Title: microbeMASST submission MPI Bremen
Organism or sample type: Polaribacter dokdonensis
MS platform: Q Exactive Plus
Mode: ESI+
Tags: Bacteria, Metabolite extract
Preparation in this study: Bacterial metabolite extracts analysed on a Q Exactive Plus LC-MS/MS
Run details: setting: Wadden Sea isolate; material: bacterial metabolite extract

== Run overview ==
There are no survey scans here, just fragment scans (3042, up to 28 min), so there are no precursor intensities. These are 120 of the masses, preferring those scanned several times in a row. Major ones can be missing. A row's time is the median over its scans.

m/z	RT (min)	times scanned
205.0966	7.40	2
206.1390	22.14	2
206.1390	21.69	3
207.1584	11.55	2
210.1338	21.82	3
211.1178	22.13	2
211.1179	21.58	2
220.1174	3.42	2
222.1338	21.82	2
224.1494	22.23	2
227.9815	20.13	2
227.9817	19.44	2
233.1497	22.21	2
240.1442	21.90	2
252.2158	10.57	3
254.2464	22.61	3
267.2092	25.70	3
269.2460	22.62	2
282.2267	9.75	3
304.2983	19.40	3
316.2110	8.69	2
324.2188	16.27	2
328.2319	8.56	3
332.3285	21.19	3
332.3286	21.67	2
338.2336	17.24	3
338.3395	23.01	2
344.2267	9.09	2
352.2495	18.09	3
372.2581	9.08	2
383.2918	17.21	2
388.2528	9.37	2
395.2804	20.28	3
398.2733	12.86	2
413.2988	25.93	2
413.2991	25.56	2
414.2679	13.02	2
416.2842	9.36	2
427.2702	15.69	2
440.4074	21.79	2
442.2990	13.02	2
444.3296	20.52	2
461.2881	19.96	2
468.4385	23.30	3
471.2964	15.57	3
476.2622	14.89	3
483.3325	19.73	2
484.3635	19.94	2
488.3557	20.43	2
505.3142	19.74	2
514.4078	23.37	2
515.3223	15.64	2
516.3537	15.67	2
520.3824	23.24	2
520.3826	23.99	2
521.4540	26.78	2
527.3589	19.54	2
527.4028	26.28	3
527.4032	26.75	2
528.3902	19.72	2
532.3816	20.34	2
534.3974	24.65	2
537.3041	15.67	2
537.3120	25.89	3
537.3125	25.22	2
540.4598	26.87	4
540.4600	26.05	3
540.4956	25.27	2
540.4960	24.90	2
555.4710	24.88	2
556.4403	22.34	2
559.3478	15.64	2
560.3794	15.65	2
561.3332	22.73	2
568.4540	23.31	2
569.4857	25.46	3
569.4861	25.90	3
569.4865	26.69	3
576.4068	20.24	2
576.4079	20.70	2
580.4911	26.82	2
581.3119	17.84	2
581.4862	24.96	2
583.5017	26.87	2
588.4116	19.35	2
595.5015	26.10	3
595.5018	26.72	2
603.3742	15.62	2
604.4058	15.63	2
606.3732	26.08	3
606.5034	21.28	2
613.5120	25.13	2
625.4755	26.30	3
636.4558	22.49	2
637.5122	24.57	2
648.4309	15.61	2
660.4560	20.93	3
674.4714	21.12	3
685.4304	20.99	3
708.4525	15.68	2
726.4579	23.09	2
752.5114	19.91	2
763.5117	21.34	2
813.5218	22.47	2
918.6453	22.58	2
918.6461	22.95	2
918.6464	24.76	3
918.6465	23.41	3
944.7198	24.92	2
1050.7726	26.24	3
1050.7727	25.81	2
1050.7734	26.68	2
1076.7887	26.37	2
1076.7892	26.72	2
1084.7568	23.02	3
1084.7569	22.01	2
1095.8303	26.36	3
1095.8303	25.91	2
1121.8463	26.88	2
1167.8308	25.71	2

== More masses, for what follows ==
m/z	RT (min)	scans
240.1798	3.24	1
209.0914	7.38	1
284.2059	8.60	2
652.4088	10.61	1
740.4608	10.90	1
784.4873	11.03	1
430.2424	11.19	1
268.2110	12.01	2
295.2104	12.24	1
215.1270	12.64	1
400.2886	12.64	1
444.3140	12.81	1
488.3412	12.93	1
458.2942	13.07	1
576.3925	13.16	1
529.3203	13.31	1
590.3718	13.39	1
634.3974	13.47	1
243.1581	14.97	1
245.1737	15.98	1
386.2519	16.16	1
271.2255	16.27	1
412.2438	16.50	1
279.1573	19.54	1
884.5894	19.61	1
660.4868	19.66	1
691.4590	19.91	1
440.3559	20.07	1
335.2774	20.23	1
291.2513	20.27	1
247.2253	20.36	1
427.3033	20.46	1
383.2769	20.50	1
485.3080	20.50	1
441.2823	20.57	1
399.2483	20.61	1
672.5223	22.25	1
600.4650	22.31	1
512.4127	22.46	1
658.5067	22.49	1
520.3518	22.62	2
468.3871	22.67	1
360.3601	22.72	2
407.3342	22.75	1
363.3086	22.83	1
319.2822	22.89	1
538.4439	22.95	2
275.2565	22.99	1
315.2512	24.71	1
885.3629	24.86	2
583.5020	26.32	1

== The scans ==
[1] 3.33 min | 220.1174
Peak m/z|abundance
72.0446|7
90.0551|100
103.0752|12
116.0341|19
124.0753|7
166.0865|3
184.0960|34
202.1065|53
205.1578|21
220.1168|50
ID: Level 2: pantothenic acid | C9H17NO5 | [M+H]+ | CC(C)(CO)C(O)C(=O)NCCC(=O)O. Compound class: Organooxygen compounds.
Assigned peaks: m/z 220.1168 C9H18NO5+ (precursor); m/z 202.1065 C9H16NO4+ (H2O lost); m/z 184.0960 C9H14NO3+ (2 H2O lost); m/z 166.0865 C9H12NO2+ (3 H2O lost); m/z 124.0753 C7H10NO+; m/z 116.0341 C4H6NO3+ (*C(=O)NCCC(=O)O); m/z 103.0752 C5H11O2+ (*C(O)C(C)(C)CO); m/z 90.0551 C3H8NO2+; m/z 72.0446 C3H6NO+

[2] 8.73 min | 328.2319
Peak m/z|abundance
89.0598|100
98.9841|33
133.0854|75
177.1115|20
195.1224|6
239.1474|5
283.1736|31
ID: [M+NH4]+ of C14H30O7; best candidate, uncertain: CCOCCOCCOCCOCCOCCOCCO.
Assigned peaks: m/z 283.1736 C12H27O7+ (C2H7N lost); m/z 195.1224 C8H19O5+; m/z 177.1115 C8H17O4+; m/z 133.0854 C6H13O3+; m/z 89.0598 C4H9O2+
Structure candidates for C14H30O7 [M+NH4]+, most likely first: CCOCCOCCOCCOCCOCCOCCO, p=51%; not listed, p=49%

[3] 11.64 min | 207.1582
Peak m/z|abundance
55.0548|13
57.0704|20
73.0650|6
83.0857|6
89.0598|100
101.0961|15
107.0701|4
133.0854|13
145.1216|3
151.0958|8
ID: C10H22O4, seen as [M+H]+; assigned to Triethylene glycol monobutyl ether, CCCCOCCOCCOCCO. Class: Organooxygen compounds.
Assigned peaks: m/z 151.0958 C6H15O4+ (*OCCOCCOCCO); m/z 133.0854 C6H13O3+ (*CCOCCOCCO); m/z 101.0961 C6H13O+ (*CCOCCCC); m/z 89.0598 C4H9O2+ (*CCOCCO); m/z 83.0857 C6H11+; m/z 73.0650 C4H9O+ (*OCCCC); m/z 57.0704 C4H9+ (*CCCC); m/z 55.0548 C4H7+
Structure candidates for C10H22O4 [M+H]+, most likely first: Triethylene glycol monobutyl ether, CCCCOCCOCCOCCO, p=91%; not listed, p=9%

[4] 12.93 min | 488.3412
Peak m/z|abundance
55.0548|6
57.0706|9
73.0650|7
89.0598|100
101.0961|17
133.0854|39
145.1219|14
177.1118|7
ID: [M+NH4]+ of C22H46O10; best candidate, uncertain: CCCCOCCOCCOCCOCCOCCOCCOCCOCCOCCO. Class: Organooxygen compounds.
Assigned peaks: m/z 177.1118 C8H17O4+; m/z 145.1219 C8H17O2+; m/z 133.0854 C6H13O3+; m/z 101.0961 C6H13O+; m/z 89.0598 C4H9O2+; m/z 73.0650 C4H9O+; m/z 57.0706 C4H9+; m/z 55.0548 C4H7+
Structure candidates for C22H46O10 [M+NH4]+, most likely first: CCCCOCCOCCOCCOCCOCCOCCOCCOCCOCCO, p=64%; not listed, p=36%

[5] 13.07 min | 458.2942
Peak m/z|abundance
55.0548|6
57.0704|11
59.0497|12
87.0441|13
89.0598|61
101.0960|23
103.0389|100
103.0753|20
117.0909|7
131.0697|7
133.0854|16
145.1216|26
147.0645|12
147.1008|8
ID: [M+NH4]+ of C20H40O10; best candidate, uncertain: CCCCOCCOCCOCCOCCOCCOCCOCCOCC(=O)O. Class: Carboxylic acids and derivatives.
Assigned peaks: m/z 147.1008 C7H15O3+; m/z 147.0645 C6H11O4+; m/z 145.1216 C8H17O2+; m/z 133.0854 C6H13O3+; m/z 131.0697 C6H11O3+; m/z 117.0909 C6H13O2+; m/z 103.0753 C5H11O2+; m/z 103.0389 C4H7O3+; m/z 101.0960 C6H13O+; m/z 89.0598 C4H9O2+; m/z 87.0441 C4H7O2+; m/z 59.0497 C3H7O+; m/z 57.0704 C4H9+; m/z 55.0548 C4H7+
Structure candidates for C20H40O10 [M+NH4]+, most likely first: CCCCOCCOCCOCCOCCOCCOCCOCCOCC(=O)O, p=68%; not listed, p=32%

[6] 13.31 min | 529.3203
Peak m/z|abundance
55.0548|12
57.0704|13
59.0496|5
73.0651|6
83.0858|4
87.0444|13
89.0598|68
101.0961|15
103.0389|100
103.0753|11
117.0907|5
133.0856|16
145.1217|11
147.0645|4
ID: [M+H]+ of C24H48O12; best candidate, uncertain: CCCCOCCOCCOCCOCCOCCOCCOCCOCCOCCOCC(=O)O.
Assigned peaks: m/z 147.0645 C6H11O4+; m/z 145.1217 C8H17O2+; m/z 133.0856 C6H13O3+; m/z 117.0907 C6H13O2+; m/z 103.0753 C5H11O2+; m/z 103.0389 C4H7O3+; m/z 101.0961 C6H13O+; m/z 89.0598 C4H9O2+; m/z 87.0444 C4H7O2+; m/z 83.0858 C6H11+; m/z 73.0651 C4H9O+; m/z 59.0496 C3H7O+; m/z 57.0704 C4H9+; m/z 55.0548 C4H7+
Structure candidates for C24H48O12 [M+H]+, most likely first: CCCCOCCOCCOCCOCCOCCOCCOCCOCCOCCOCC(=O)O, p=53%; not listed, p=47%

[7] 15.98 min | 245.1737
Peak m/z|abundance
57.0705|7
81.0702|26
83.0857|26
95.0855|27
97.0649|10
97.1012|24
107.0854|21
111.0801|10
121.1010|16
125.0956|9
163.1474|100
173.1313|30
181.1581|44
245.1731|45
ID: Formula C13H24O4, ion [M+H]+. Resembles Brassylic acid (O=C(O)CCCCCCCCCCCC(=O)O) but not peak for peak; possibly an isomer. Chain, branch and double-bond positions are not determined. Belongs to Lipids and lipid-like molecules > Fatty Acyls.
Assigned peaks: m/z 245.1731 C13H25O4+ (precursor); m/z 181.1581 C12H21O+ (CH2O2 + H2O lost); m/z 173.1313 C13H17+; m/z 163.1474 C12H19+; m/z 125.0956 C8H13O+; m/z 121.1010 C9H13+; m/z 111.0801 C7H11O+; m/z 107.0854 C8H11+; m/z 97.1012 C7H13+; m/z 97.0649 C6H9O+; m/z 95.0855 C7H11+; m/z 83.0857 C6H11+; m/z 81.0702 C6H9+; m/z 57.0705 C4H9+

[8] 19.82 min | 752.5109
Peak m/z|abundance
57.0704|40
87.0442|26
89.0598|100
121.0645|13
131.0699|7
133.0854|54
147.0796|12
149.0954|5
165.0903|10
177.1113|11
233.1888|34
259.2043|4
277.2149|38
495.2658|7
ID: Likely CC(C)(C)CC(C)(C)c1ccc(OCCOCCOCCOCCOCCOCCOCCOCCOCCOCCOCCOCCO)cc1 (C38H70O13, [M+NH4]+). Class: Benzene and substituted derivatives.
Assigned peaks: m/z 277.2149 C18H29O2+ (*CCOCCOc1ccc(C(C)(C)CC(C)(C)C)cc1); m/z 233.1888 C16H25O+ (*CCOc1ccc(C(C)(C)CC(C)(C)C)cc1); m/z 177.1113 C8H17O4+ (*CCOCCOCCOCCO); m/z 165.0903 C10H13O2+; m/z 149.0954 C10H13O+; m/z 147.0796 C10H11O+; m/z 133.0854 C6H13O3+ (*CCOCCOCCO); m/z 131.0699 C6H11O3+; m/z 121.0645 C8H9O+; m/z 89.0598 C4H9O2+ (*CCOCCO); m/z 87.0442 C4H7O2+; m/z 57.0704 C4H9+ (*C(C)(C)C)
Structure candidates for C38H70O13 [M+NH4]+, most likely first: CC(C)(C)CC(C)(C)c1ccc(OCCOCCOCCOCCOCCOCCOCCOCCOCCOCCOCCOCCO)cc1, p=75%; CCCCCCCCc1ccc(OCCOCCOCCOCCOCCOCCOCCOCCOCCOCCOCCOCCO)cc1, p=4%; not listed, p=21%

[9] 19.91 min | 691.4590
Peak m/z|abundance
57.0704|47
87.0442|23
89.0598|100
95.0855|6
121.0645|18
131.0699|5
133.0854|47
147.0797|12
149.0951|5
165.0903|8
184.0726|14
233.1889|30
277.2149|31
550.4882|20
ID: [M+H]+ of C36H66O12; best candidate, uncertain: Octoxynol-11, CC(C)(C)CC(C)(C)c1ccc(OCCOCCOCCOCCOCCOCCOCCOCCOCCOCCOCCO)cc1. Class: Benzene and substituted derivatives.
Assigned peaks: m/z 277.2149 C18H29O2+; m/z 233.1889 C16H25O+; m/z 165.0903 C10H13O2+; m/z 149.0951 C10H13O+; m/z 147.0797 C10H11O+; m/z 133.0854 C6H13O3+; m/z 131.0699 C6H11O3+; m/z 121.0645 C8H9O+; m/z 95.0855 C7H11+; m/z 89.0598 C4H9O2+; m/z 87.0442 C4H7O2+; m/z 57.0704 C4H9+
Structure candidates for C36H66O12 [M+H]+, most likely first: Octoxynol-11, CC(C)(C)CC(C)(C)c1ccc(OCCOCCOCCOCCOCCOCCOCCOCCOCCOCCOCCO)cc1, p=52%; CCCCCCCCc1ccc(OCCOCCOCCOCCOCCOCCOCCOCCOCCOCCOCCO)cc1, p=5%; not listed, p=43%

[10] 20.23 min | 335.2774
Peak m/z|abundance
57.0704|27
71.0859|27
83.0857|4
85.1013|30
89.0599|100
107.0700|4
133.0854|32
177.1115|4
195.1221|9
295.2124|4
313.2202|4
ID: [M+H]+ of C18H38O5; a weak lead is 2-[2-[2-(2-decoxyethoxy)ethoxy]ethoxy]ethanol, CCCCCCCCCCOCCOCCOCCOCCO or something close to it. Class: Organooxygen compounds.
Assigned peaks: m/z 195.1221 C8H19O5+; m/z 107.0700 C4H11O3+; m/z 85.1013 C6H13+; m/z 83.0857 C6H11+; m/z 71.0859 C5H11+; m/z 57.0704 C4H9+

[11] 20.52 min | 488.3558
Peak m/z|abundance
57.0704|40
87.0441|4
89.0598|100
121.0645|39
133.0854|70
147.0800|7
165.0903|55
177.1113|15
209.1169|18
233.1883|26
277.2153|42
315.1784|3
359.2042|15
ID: Likely CC(C)(C)CC(C)(C)c1ccc(OCCOCCOCCOCCOCCOCCO)cc1 (C26H46O7, [M+NH4]+). Class: Benzene and substituted derivatives.
Assigned peaks: m/z 209.1169 C12H17O3+; m/z 165.0903 C10H13O2+; m/z 147.0800 C10H11O+; m/z 121.0645 C8H9O+; m/z 87.0441 C4H7O2+; m/z 57.0704 C4H9+ (*C(C)(C)C)
Structure candidates for C26H46O7 [M+NH4]+, most likely first: CC(C)(C)CC(C)(C)c1ccc(OCCOCCOCCOCCOCCOCCO)cc1, p=77%; not listed, p=23%

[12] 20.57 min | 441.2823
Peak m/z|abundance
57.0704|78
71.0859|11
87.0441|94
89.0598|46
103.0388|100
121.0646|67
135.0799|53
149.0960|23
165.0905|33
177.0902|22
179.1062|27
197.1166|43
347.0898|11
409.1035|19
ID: [M+H]+ of C24H40O7; a weak lead is CCCCCCCCc1ccc(OCCOCCOCCOCCOCC(=O)O)cc1 or something close to it.
Assigned peaks: m/z 197.1166 C11H17O3+; m/z 179.1062 C11H15O2+; m/z 177.0902 C11H13O2+; m/z 165.0905 C10H13O2+; m/z 149.0960 C10H13O+; m/z 135.0799 C9H11O+; m/z 121.0646 C8H9O+; m/z 103.0388 C4H7O3+; m/z 87.0441 C4H7O2+; m/z 71.0859 C5H11+; m/z 57.0704 C4H9+
Structure candidates for C24H40O7 [M+H]+, most likely first: CCCCCCCCc1ccc(OCCOCCOCCOCCOCC(=O)O)cc1, p=29%; CCCCCC(C)(C)c1ccc(OCCOCCOCCOCCOCC(=O)O)cc1, p=4%; CC(C)(C)CC(C)(C)c1ccc(OCCOCCOCCOCCOCC(=O)O)cc1 (in silico), p=3%; not listed, p=64%

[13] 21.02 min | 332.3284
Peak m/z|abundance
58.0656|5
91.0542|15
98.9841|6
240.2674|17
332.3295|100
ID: [M]+ of C23H42N: Benzyl-dimethyl-tetradecylammonium, CCCCCCCCCCCCCC[N+](C)(C)Cc1ccccc1, or an isomer much like it. Class: Benzene and substituted derivatives.
Assigned peaks: m/z 332.3295 C23H42N+ (precursor); m/z 240.2674 C16H34N+ (C7H8 lost); m/z 91.0542 C7H7+; m/z 58.0656 C3H8N+

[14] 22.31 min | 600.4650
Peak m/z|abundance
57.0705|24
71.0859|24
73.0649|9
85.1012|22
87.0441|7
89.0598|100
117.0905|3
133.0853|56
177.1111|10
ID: [M+NH4]+, C30H62O10, CCCCCCCCCCCCOCCOCCOCCOCCOCCOCCOCCOCCOCCO, Polidocanol [level 2] The spectrum does not place double bonds or branches. (Organic oxygen compounds / Organooxygen compounds).
Assigned peaks: m/z 177.1111 C8H17O4+; m/z 133.0853 C6H13O3+; m/z 117.0905 C6H13O2+; m/z 89.0598 C4H9O2+; m/z 87.0441 C4H7O2+; m/z 85.1012 C6H13+; m/z 73.0649 C4H9O+; m/z 71.0859 C5H11+; m/z 57.0705 C4H9+

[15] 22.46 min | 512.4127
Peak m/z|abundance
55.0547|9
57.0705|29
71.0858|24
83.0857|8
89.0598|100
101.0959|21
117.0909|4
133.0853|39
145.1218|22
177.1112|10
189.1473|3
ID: [M+NH4]+ of C26H54O8; probably Dodecylheptaglycol, CCCCCCCCCCCCOCCOCCOCCOCCOCCOCCOCCO or a near isomer. Class: Organooxygen compounds.
Assigned peaks: m/z 177.1112 C8H17O4+; m/z 145.1218 C8H17O2+; m/z 133.0853 C6H13O3+; m/z 117.0909 C6H13O2+; m/z 101.0959 C6H13O+; m/z 89.0598 C4H9O2+; m/z 83.0857 C6H11+; m/z 71.0858 C5H11+; m/z 57.0705 C4H9+; m/z 55.0547 C4H7+

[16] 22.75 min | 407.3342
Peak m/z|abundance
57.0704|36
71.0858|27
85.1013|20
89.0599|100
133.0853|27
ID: C22H46O6, seen as [M+H]+. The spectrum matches Laureth-5, C(CC)CCCCCCCCCOCCOCCOCCOCCOCCO (MSI level 2). Chain, branch and double-bond positions are not determined. Belongs to Organic oxygen compounds > Organooxygen compounds.
Assigned peaks: m/z 85.1013 C6H13+; m/z 71.0858 C5H11+; m/z 57.0704 C4H9+

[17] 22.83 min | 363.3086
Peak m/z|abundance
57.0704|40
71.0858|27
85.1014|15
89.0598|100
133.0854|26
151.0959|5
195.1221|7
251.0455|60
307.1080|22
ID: [M+H]+ of C20H42O5; probably 3,6,9,12-Tetraoxatetracosan-1-ol, CCCCCCCCCCCCOCCOCCOCCOCCO or a near isomer. Class: Organooxygen compounds.
Assigned peaks: m/z 195.1221 C8H19O5+; m/z 151.0959 C6H15O4+; m/z 85.1014 C6H13+; m/z 71.0858 C5H11+; m/z 57.0704 C4H9+

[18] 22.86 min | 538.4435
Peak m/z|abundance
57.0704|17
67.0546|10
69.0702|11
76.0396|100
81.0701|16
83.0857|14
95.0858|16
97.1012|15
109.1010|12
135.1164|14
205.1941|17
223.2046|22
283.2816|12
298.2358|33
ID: [M+H]+ of C32H59NO5; a weak lead is CCCCCC=CCCCCCCCC(=O)OC(CCCCCCC)CCCCCCC(=O)NCC(=O)O or something close to it. Class: Carboxylic acids and derivatives.
Assigned peaks: m/z 223.2046 C15H27O+; m/z 205.1941 C15H25+; m/z 135.1164 C10H15+; m/z 109.1010 C8H13+; m/z 97.1012 C7H13+; m/z 95.0858 C7H11+; m/z 83.0857 C6H11+; m/z 81.0701 C6H9+; m/z 76.0396 C2H6NO2+; m/z 69.0702 C5H9+; m/z 67.0546 C5H7+; m/z 57.0704 C4H9+

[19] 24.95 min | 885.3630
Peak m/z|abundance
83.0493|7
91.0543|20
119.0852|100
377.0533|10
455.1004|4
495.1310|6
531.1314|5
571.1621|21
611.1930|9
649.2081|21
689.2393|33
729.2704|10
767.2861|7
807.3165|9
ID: [M+H]+ of C53H58O8P2; best candidate, uncertain: CC(C)(c1ccccc1)c1ccc(OP2(=O)OCC3(CO2)COP(=O)(Oc2ccc(C(C)(C)c4ccccc4)cc2C(C)(C)c2ccccc2)OC3)c(C(C)(C)c2ccccc2)c1.
Assigned peaks: m/z 767.2861 C44H49O8P2+; m/z 729.2704 C41H47O8P2+; m/z 689.2393 C38H43O8P2+; m/z 649.2081 C35H39O8P2+; m/z 611.1930 C32H37O8P2+; m/z 571.1621 C29H33O8P2+; m/z 531.1314 C26H29O8P2+; m/z 495.1310 C23H29O8P2+; m/z 377.0533 C14H19O8P2+; m/z 119.0852 C9H11+; m/z 91.0543 C7H7+; m/z 83.0493 C5H7O+
Structure candidates for C53H58O8P2 [M+H]+, most likely first: CC(C)(c1ccccc1)c1ccc(OP2(=O)OCC3(CO2)COP(=O)(Oc2ccc(C(C)(C)c4ccccc4)cc2C(C)(C)c2ccccc2)OC3)c(C(C)(C)c2ccccc2)c1, p=58%; not listed, p=42%

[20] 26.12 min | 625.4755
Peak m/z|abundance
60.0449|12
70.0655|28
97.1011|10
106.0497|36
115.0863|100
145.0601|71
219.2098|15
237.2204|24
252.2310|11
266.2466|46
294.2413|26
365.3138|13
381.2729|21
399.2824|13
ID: [M+H]+ of C35H64N2O7; a weak lead is CCCCC=CCCCCCCCC(=O)OC(CCCCCCCC)CCCCCCC(=O)NCC(=O)NC(CO)C(=O)O or something close to it. Class: Carboxylic acids and derivatives.
Assigned peaks: m/z 381.2729 C21H37N2O4+; m/z 294.2413 C18H32NO2+; m/z 266.2466 C17H32NO+; m/z 252.2310 C16H30NO+; m/z 237.2204 C16H29O+; m/z 219.2098 C16H27+; m/z 145.0601 C5H9N2O3+; m/z 115.0863 C5H11N2O+; m/z 106.0497 C3H8NO3+; m/z 97.1011 C7H13+; m/z 70.0655 C4H8N+; m/z 60.0449 C2H6NO+
Structure candidates for C35H64N2O7 [M+H]+, most likely first: CCCCC=CCCCCCCCC(=O)OC(CCCCCCCC)CCCCCCC(=O)NCC(=O)NC(CO)C(=O)O, p=15%; CCCCCC=CCCCCCCCC(=O)OC(CCCCCCC)CCCCCCC(=O)NCC(=O)NC(CO)C(=O)O, p=4%; CC(C)CCCCCCCC=CCCC(=O)OC(CCCCCCCCCC(C)C)CC(=O)NCC(=O)NC(CO)C(=O)O (in silico), p=3%; not listed, p=78%

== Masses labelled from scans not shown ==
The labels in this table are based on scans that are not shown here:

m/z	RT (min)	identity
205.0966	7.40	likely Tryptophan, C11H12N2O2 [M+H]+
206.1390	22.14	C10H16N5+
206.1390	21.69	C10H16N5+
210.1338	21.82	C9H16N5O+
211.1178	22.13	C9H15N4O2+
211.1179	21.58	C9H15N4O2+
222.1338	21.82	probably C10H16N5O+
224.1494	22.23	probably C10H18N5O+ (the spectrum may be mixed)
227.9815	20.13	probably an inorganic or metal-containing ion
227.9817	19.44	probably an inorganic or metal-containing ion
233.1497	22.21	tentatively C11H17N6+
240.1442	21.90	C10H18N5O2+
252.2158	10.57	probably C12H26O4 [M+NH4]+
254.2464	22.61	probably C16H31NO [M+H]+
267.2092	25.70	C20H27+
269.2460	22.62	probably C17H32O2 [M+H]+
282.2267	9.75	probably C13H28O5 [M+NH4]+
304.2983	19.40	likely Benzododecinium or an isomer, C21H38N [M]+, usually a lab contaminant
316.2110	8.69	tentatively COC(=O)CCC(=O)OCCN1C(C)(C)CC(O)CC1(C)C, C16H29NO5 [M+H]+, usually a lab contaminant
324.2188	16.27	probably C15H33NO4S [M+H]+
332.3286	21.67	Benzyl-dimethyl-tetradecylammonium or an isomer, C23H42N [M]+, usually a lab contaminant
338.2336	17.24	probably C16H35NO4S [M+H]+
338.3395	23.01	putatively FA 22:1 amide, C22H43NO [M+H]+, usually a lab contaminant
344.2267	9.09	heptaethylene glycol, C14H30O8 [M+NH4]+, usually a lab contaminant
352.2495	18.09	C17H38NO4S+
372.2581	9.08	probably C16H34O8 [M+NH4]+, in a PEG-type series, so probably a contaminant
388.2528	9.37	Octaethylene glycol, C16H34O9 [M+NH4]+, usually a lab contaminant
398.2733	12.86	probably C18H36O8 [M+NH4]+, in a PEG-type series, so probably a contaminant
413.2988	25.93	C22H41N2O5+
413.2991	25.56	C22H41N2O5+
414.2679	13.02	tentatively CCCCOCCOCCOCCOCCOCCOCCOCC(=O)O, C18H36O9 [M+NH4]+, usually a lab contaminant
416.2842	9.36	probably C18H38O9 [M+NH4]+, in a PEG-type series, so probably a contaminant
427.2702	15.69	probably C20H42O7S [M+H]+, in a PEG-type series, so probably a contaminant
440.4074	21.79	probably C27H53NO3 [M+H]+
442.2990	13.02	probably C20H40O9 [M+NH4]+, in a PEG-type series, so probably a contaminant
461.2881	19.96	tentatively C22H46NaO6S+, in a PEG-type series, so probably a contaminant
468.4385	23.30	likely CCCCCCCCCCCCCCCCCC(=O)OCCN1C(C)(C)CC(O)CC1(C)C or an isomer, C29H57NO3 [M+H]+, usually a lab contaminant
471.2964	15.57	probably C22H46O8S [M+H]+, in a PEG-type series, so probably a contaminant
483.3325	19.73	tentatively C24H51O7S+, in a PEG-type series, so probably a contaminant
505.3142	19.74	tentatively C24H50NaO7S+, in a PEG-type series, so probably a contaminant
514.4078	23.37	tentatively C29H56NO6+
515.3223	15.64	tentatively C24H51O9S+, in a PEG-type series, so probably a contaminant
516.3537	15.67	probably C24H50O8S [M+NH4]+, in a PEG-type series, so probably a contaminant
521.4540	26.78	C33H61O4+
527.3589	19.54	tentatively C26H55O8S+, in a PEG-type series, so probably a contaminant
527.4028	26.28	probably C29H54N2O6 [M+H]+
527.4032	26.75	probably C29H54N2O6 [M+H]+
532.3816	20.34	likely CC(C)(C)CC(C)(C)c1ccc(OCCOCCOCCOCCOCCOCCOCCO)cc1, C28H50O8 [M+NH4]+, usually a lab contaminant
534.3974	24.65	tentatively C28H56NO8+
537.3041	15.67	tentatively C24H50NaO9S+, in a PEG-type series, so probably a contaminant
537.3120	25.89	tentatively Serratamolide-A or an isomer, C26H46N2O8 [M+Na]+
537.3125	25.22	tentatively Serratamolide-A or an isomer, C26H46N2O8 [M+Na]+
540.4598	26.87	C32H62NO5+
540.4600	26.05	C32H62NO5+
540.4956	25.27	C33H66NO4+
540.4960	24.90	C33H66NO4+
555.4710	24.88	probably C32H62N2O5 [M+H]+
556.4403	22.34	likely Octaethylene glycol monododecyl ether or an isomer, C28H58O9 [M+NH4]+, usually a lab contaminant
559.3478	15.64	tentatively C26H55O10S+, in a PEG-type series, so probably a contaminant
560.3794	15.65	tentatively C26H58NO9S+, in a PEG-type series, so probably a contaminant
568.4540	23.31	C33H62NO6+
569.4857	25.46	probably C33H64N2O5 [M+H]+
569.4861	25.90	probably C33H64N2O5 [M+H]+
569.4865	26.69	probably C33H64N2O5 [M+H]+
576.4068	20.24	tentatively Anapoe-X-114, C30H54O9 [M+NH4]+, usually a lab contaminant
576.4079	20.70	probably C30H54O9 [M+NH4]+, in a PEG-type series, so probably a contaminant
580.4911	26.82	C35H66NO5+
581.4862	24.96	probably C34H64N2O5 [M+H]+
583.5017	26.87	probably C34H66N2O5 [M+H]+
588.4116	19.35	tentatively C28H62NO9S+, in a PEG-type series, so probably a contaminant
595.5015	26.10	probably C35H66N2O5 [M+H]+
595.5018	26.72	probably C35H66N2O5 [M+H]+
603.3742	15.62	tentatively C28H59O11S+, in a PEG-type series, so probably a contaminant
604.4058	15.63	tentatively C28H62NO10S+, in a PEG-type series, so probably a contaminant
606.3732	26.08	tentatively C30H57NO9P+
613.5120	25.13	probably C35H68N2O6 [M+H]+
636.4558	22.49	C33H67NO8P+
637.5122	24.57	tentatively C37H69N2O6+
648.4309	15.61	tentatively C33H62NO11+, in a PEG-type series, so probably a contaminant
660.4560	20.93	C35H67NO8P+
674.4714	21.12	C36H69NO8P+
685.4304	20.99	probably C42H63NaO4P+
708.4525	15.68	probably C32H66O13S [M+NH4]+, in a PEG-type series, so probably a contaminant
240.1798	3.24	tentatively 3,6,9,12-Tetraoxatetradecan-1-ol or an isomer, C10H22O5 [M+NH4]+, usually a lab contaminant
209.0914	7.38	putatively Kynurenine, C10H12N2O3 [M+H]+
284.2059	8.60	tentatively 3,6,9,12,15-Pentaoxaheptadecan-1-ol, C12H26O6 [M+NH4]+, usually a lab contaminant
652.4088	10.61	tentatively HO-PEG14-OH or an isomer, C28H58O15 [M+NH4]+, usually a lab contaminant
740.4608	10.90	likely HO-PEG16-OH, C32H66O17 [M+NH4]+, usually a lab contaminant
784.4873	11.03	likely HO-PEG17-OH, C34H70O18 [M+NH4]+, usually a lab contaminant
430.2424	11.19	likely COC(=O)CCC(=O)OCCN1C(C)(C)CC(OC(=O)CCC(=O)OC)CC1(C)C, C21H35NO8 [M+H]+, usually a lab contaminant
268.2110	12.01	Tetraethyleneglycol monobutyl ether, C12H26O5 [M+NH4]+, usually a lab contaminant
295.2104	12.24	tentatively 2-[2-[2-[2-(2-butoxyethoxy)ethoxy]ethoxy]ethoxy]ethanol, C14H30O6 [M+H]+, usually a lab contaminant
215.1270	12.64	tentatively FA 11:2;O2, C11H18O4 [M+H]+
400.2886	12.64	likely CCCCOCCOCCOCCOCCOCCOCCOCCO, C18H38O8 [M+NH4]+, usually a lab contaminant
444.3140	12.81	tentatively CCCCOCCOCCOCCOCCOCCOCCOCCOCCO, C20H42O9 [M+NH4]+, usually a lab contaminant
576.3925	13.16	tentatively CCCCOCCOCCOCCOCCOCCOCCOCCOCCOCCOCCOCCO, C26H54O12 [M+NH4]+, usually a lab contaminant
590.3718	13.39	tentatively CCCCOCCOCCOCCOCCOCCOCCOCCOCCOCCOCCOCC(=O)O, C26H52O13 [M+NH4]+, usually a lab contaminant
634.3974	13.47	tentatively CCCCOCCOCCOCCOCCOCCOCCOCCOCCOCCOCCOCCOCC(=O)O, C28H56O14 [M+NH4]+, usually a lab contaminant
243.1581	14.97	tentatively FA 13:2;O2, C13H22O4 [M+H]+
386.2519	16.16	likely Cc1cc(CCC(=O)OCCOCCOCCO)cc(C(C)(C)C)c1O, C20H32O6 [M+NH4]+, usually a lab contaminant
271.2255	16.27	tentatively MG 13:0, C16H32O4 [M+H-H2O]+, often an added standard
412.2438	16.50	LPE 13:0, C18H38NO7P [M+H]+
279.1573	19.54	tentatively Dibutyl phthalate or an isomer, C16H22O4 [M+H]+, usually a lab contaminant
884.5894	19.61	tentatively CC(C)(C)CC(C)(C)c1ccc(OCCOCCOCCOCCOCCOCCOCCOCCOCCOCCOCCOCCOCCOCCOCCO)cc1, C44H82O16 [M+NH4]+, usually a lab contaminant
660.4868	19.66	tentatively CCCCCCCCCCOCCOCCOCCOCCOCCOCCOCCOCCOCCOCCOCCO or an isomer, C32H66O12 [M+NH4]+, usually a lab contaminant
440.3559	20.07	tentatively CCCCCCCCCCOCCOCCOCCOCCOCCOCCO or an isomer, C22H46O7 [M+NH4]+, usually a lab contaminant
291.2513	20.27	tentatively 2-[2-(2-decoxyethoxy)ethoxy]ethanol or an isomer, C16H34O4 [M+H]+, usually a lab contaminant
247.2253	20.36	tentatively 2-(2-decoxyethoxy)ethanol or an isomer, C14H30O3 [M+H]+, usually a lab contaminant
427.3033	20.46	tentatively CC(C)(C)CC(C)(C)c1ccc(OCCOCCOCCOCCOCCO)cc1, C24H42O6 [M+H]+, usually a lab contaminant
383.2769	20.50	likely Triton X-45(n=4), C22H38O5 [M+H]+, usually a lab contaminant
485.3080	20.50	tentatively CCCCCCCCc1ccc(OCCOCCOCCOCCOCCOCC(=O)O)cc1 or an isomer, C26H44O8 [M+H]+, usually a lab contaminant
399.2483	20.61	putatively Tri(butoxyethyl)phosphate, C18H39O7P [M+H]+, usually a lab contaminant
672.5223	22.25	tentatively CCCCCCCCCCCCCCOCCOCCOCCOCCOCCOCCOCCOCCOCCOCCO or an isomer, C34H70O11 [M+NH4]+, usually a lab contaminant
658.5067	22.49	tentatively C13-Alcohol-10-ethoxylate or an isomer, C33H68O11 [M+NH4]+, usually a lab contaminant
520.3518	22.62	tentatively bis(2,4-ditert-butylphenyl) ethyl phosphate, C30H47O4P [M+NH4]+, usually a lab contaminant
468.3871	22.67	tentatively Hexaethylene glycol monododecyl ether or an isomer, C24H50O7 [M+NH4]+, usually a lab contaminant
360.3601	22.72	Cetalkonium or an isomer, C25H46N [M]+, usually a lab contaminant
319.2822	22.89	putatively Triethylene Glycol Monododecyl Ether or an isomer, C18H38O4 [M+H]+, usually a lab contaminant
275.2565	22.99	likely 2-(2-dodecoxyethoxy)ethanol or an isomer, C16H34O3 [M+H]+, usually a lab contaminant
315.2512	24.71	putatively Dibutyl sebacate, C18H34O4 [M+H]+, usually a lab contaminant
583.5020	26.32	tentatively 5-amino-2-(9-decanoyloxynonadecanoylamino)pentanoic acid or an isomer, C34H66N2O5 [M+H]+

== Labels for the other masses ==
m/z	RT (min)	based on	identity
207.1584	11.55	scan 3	Triethylene glycol monobutyl ether, C10H22O4 [M+H]+, usually a lab contaminant
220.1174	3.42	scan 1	putatively pantothenic acid, C9H17NO5 [M+H]+
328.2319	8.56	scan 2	tentatively CCOCCOCCOCCOCCOCCOCCO, C14H30O7 [M+NH4]+, usually a lab contaminant
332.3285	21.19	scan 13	Benzyl-dimethyl-tetradecylammonium or an isomer, C23H42N [M]+, usually a lab contaminant
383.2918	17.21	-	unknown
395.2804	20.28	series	probably a PEG-type polymer or detergent, one of a series 44.026 Da apart in neutral mass
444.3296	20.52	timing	probably [M+NH4]+ of the molecule that gives 427.3033 (tentatively CC(C)(C)CC(C)(C)c1ccc(OCCOCCOCCOCCOCCO)cc1), usually a lab contaminant
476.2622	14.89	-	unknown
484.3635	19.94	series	probably a PEG-type polymer or detergent, one of a series 44.026 Da apart in neutral mass
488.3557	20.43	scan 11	likely CC(C)(C)CC(C)(C)c1ccc(OCCOCCOCCOCCOCCOCCO)cc1, C26H46O7 [M+NH4]+, usually a lab contaminant
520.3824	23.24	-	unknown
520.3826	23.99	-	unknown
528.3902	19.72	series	probably a PEG-type polymer or detergent, one of a series 44.026 Da apart in neutral mass
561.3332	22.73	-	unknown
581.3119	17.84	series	probably a PEG-type polymer or detergent, one of a series 44.026 Da apart in neutral mass
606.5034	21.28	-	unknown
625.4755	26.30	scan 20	tentatively CCCCC=CCCCCCCCC(=O)OC(CCCCCCCC)CCCCCCC(=O)NCC(=O)NC(CO)C(=O)O or an isomer, C35H64N2O7 [M+H]+
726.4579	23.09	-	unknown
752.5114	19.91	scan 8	likely CC(C)(C)CC(C)(C)c1ccc(OCCOCCOCCOCCOCCOCCOCCOCCOCCOCCOCCOCCO)cc1, C38H70O13 [M+NH4]+, usually a lab contaminant
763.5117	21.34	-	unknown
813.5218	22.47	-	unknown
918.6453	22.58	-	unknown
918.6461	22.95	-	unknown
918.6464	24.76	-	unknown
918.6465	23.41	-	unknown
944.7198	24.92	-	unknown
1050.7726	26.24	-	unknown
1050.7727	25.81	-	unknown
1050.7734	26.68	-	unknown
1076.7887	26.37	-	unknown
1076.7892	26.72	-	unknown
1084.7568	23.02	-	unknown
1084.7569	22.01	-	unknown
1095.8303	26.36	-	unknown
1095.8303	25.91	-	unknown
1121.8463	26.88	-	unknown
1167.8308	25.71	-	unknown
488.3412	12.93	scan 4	tentatively CCCCOCCOCCOCCOCCOCCOCCOCCOCCOCCO, C22H46O10 [M+NH4]+, usually a lab contaminant
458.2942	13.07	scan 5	tentatively CCCCOCCOCCOCCOCCOCCOCCOCCOCC(=O)O, C20H40O10 [M+NH4]+, usually a lab contaminant
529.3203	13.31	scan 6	tentatively CCCCOCCOCCOCCOCCOCCOCCOCCOCCOCCOCC(=O)O, C24H48O12 [M+H]+, usually a lab contaminant
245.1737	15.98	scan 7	tentatively Brassylic acid or an isomer, C13H24O4 [M+H]+, usually a lab contaminant
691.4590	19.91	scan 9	tentatively Octoxynol-11, C36H66O12 [M+H]+, usually a lab contaminant
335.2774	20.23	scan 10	tentatively 2-[2-[2-(2-decoxyethoxy)ethoxy]ethoxy]ethanol or an isomer, C18H38O5 [M+H]+, usually a lab contaminant
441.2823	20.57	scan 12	tentatively CCCCCCCCc1ccc(OCCOCCOCCOCCOCC(=O)O)cc1 or an isomer, C24H40O7 [M+H]+, usually a lab contaminant
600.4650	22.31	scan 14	putatively Polidocanol or an isomer, C30H62O10 [M+NH4]+, usually a lab contaminant
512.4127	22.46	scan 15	likely Dodecylheptaglycol or an isomer, C26H54O8 [M+NH4]+, usually a lab contaminant
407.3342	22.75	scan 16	putatively Laureth-5 or an isomer, C22H46O6 [M+H]+, usually a lab contaminant
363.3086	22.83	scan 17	likely 3,6,9,12-Tetraoxatetracosan-1-ol or an isomer, C20H42O5 [M+H]+, usually a lab contaminant
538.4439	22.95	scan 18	tentatively CCCCCC=CCCCCCCCC(=O)OC(CCCCCCC)CCCCCCC(=O)NCC(=O)O or an isomer, C32H59NO5 [M+H]+
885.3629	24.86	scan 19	tentatively CC(C)(c1ccccc1)c1ccc(OP2(=O)OCC3(CO2)COP(=O)(Oc2ccc(C(C)(C)c4ccccc4)cc2C(C)(C)c2ccccc2)OC3)c(C(C)(C)c2ccccc2)c1, C53H58O8P2 [M+H]+, usually a lab contaminant

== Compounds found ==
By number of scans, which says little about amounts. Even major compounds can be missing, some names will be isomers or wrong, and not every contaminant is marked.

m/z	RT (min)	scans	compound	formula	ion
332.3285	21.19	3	Benzyl-dimethyl-tetradecylammonium or an isomer, usually a lab contaminant	C23H42N	[M]+
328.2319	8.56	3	tentatively CCOCCOCCOCCOCCOCCOCCO, usually a lab contaminant	C14H30O7	[M+NH4]+
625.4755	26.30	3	tentatively CCCCC=CCCCCCCCC(=O)OC(CCCCCCCC)CCCCCCC(=O)NCC(=O)NC(CO)C(=O)O or an isomer	C35H64N2O7	[M+H]+
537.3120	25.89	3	tentatively Serratamolide-A or an isomer	C26H46N2O8	[M+Na]+
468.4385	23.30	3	likely CCCCCCCCCCCCCCCCCC(=O)OCCN1C(C)(C)CC(O)CC1(C)C or an isomer, usually a lab contaminant	C29H57NO3	[M+H]+
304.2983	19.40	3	likely Benzododecinium or an isomer, usually a lab contaminant	C21H38N	[M]+
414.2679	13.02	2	tentatively CCCCOCCOCCOCCOCCOCCOCCOCC(=O)O, usually a lab contaminant	C18H36O9	[M+NH4]+
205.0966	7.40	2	likely Tryptophan	C11H12N2O2	[M+H]+
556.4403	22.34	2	likely Octaethylene glycol monododecyl ether or an isomer, usually a lab contaminant	C28H58O9	[M+NH4]+
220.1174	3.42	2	putatively pantothenic acid	C9H17NO5	[M+H]+
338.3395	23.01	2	putatively FA 22:1 amide, usually a lab contaminant	C22H43NO	[M+H]+
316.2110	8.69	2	tentatively COC(=O)CCC(=O)OCCN1C(C)(C)CC(O)CC1(C)C, usually a lab contaminant	C16H29NO5	[M+H]+
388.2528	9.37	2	Octaethylene glycol, usually a lab contaminant	C16H34O9	[M+NH4]+
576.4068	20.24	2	tentatively Anapoe-X-114, usually a lab contaminant	C30H54O9	[M+NH4]+
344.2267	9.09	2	heptaethylene glycol, usually a lab contaminant	C14H30O8	[M+NH4]+
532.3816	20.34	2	likely CC(C)(C)CC(C)(C)c1ccc(OCCOCCOCCOCCOCCOCCOCCO)cc1, usually a lab contaminant	C28H50O8	[M+NH4]+
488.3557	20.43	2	likely CC(C)(C)CC(C)(C)c1ccc(OCCOCCOCCOCCOCCOCCO)cc1, usually a lab contaminant	C26H46O7	[M+NH4]+
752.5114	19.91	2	likely CC(C)(C)CC(C)(C)c1ccc(OCCOCCOCCOCCOCCOCCOCCOCCOCCOCCOCCOCCO)cc1, usually a lab contaminant	C38H70O13	[M+NH4]+
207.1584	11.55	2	Triethylene glycol monobutyl ether, usually a lab contaminant	C10H22O4	[M+H]+
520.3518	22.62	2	tentatively bis(2,4-ditert-butylphenyl) ethyl phosphate, usually a lab contaminant	C30H47O4P	[M+NH4]+
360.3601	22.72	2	Cetalkonium or an isomer, usually a lab contaminant	C25H46N	[M]+
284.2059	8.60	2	tentatively 3,6,9,12,15-Pentaoxaheptadecan-1-ol, usually a lab contaminant	C12H26O6	[M+NH4]+
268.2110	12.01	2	Tetraethyleneglycol monobutyl ether, usually a lab contaminant	C12H26O5	[M+NH4]+
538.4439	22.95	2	tentatively CCCCCC=CCCCCCCCC(=O)OC(CCCCCCC)CCCCCCC(=O)NCC(=O)O or an isomer	C32H59NO5	[M+H]+
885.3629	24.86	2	tentatively CC(C)(c1ccccc1)c1ccc(OP2(=O)OCC3(CO2)COP(=O)(Oc2ccc(C(C)(C)c4ccccc4)cc2C(C)(C)c2ccccc2)OC3)c(C(C)(C)c2ccccc2)c1, usually a lab contaminant	C53H58O8P2	[M+H]+
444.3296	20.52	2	tentatively CC(C)(C)CC(C)(C)c1ccc(OCCOCCOCCOCCOCCO)cc1, usually a lab contaminant	C24H42O6	probably [M+NH4]+
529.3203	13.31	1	tentatively CCCCOCCOCCOCCOCCOCCOCCOCCOCCOCCOCC(=O)O, usually a lab contaminant	C24H48O12	[M+H]+
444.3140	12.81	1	tentatively CCCCOCCOCCOCCOCCOCCOCCOCCOCCO, usually a lab contaminant	C20H42O9	[M+NH4]+
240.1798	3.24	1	tentatively 3,6,9,12-Tetraoxatetradecan-1-ol or an isomer, usually a lab contaminant	C10H22O5	[M+NH4]+
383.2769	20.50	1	likely Triton X-45(n=4), usually a lab contaminant	C22H38O5	[M+H]+
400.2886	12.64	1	likely CCCCOCCOCCOCCOCCOCCOCCOCCO, usually a lab contaminant	C18H38O8	[M+NH4]+
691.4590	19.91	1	tentatively Octoxynol-11, usually a lab contaminant	C36H66O12	[M+H]+
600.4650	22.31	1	putatively Polidocanol or an isomer, usually a lab contaminant	C30H62O10	[M+NH4]+
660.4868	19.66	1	tentatively CCCCCCCCCCOCCOCCOCCOCCOCCOCCOCCOCCOCCOCCOCCO or an isomer, usually a lab contaminant	C32H66O12	[M+NH4]+
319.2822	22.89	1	putatively Triethylene Glycol Monododecyl Ether or an isomer, usually a lab contaminant	C18H38O4	[M+H]+
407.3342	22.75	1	putatively Laureth-5 or an isomer, usually a lab contaminant	C22H46O6	[M+H]+
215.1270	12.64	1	tentatively FA 11:2;O2	C11H18O4	[M+H]+
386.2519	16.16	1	likely Cc1cc(CCC(=O)OCCOCCOCCO)cc(C(C)(C)C)c1O, usually a lab contaminant	C20H32O6	[M+NH4]+
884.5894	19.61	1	tentatively CC(C)(C)CC(C)(C)c1ccc(OCCOCCOCCOCCOCCOCCOCCOCCOCCOCCOCCOCCOCCOCCOCCO)cc1, usually a lab contaminant	C44H82O16	[M+NH4]+
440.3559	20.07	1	tentatively CCCCCCCCCCOCCOCCOCCOCCOCCOCCO or an isomer, usually a lab contaminant	C22H46O7	[M+NH4]+
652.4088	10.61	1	tentatively HO-PEG14-OH or an isomer, usually a lab contaminant	C28H58O15	[M+NH4]+
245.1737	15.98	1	tentatively Brassylic acid or an isomer, usually a lab contaminant	C13H24O4	[M+H]+
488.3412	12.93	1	tentatively CCCCOCCOCCOCCOCCOCCOCCOCCOCCOCCO, usually a lab contaminant	C22H46O10	[M+NH4]+
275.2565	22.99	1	likely 2-(2-dodecoxyethoxy)ethanol or an isomer, usually a lab contaminant	C16H34O3	[M+H]+
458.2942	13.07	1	tentatively CCCCOCCOCCOCCOCCOCCOCCOCCOCC(=O)O, usually a lab contaminant	C20H40O10	[M+NH4]+
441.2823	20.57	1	tentatively CCCCCCCCc1ccc(OCCOCCOCCOCCOCC(=O)O)cc1 or an isomer, usually a lab contaminant	C24H40O7	[M+H]+
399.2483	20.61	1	putatively Tri(butoxyethyl)phosphate, usually a lab contaminant	C18H39O7P	[M+H]+
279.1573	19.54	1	tentatively Dibutyl phthalate or an isomer, usually a lab contaminant	C16H22O4	[M+H]+
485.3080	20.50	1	tentatively CCCCCCCCc1ccc(OCCOCCOCCOCCOCCOCC(=O)O)cc1 or an isomer, usually a lab contaminant	C26H44O8	[M+H]+
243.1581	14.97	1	tentatively FA 13:2;O2	C13H22O4	[M+H]+
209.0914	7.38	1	putatively Kynurenine	C10H12N2O3	[M+H]+
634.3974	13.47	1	tentatively CCCCOCCOCCOCCOCCOCCOCCOCCOCCOCCOCCOCCOCC(=O)O, usually a lab contaminant	C28H56O14	[M+NH4]+
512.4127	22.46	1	likely Dodecylheptaglycol or an isomer, usually a lab contaminant	C26H54O8	[M+NH4]+
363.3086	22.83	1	likely 3,6,9,12-Tetraoxatetracosan-1-ol or an isomer, usually a lab contaminant	C20H42O5	[M+H]+
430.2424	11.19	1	likely COC(=O)CCC(=O)OCCN1C(C)(C)CC(OC(=O)CCC(=O)OC)CC1(C)C, usually a lab contaminant	C21H35NO8	[M+H]+
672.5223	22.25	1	tentatively CCCCCCCCCCCCCCOCCOCCOCCOCCOCCOCCOCCOCCOCCOCCO or an isomer, usually a lab contaminant	C34H70O11	[M+NH4]+
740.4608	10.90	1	likely HO-PEG16-OH, usually a lab contaminant	C32H66O17	[M+NH4]+
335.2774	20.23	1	tentatively 2-[2-[2-(2-decoxyethoxy)ethoxy]ethoxy]ethanol or an isomer, usually a lab contaminant	C18H38O5	[M+H]+
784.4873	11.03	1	likely HO-PEG17-OH, usually a lab contaminant	C34H70O18	[M+NH4]+
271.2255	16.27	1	tentatively MG 13:0, often an added standard	C16H32O4	[M+H-H2O]+
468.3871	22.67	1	tentatively Hexaethylene glycol monododecyl ether or an isomer, usually a lab contaminant	C24H50O7	[M+NH4]+
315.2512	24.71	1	putatively Dibutyl sebacate, usually a lab contaminant	C18H34O4	[M+H]+
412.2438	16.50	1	LPE 13:0	C18H38NO7P	[M+H]+
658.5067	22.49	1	tentatively C13-Alcohol-10-ethoxylate or an isomer, usually a lab contaminant	C33H68O11	[M+NH4]+
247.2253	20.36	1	tentatively 2-(2-decoxyethoxy)ethanol or an isomer, usually a lab contaminant	C14H30O3	[M+H]+
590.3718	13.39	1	tentatively CCCCOCCOCCOCCOCCOCCOCCOCCOCCOCCOCCOCC(=O)O, usually a lab contaminant	C26H52O13	[M+NH4]+
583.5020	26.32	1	tentatively 5-amino-2-(9-decanoyloxynonadecanoylamino)pentanoic acid or an isomer	C34H66N2O5	[M+H]+
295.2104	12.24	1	tentatively 2-[2-[2-[2-(2-butoxyethoxy)ethoxy]ethoxy]ethoxy]ethanol, usually a lab contaminant	C14H30O6	[M+H]+
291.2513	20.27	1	tentatively 2-[2-(2-decoxyethoxy)ethoxy]ethanol or an isomer, usually a lab contaminant	C16H34O4	[M+H]+
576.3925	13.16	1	tentatively CCCCOCCOCCOCCOCCOCCOCCOCCOCCOCCOCCOCCO, usually a lab contaminant	C26H54O12	[M+NH4]+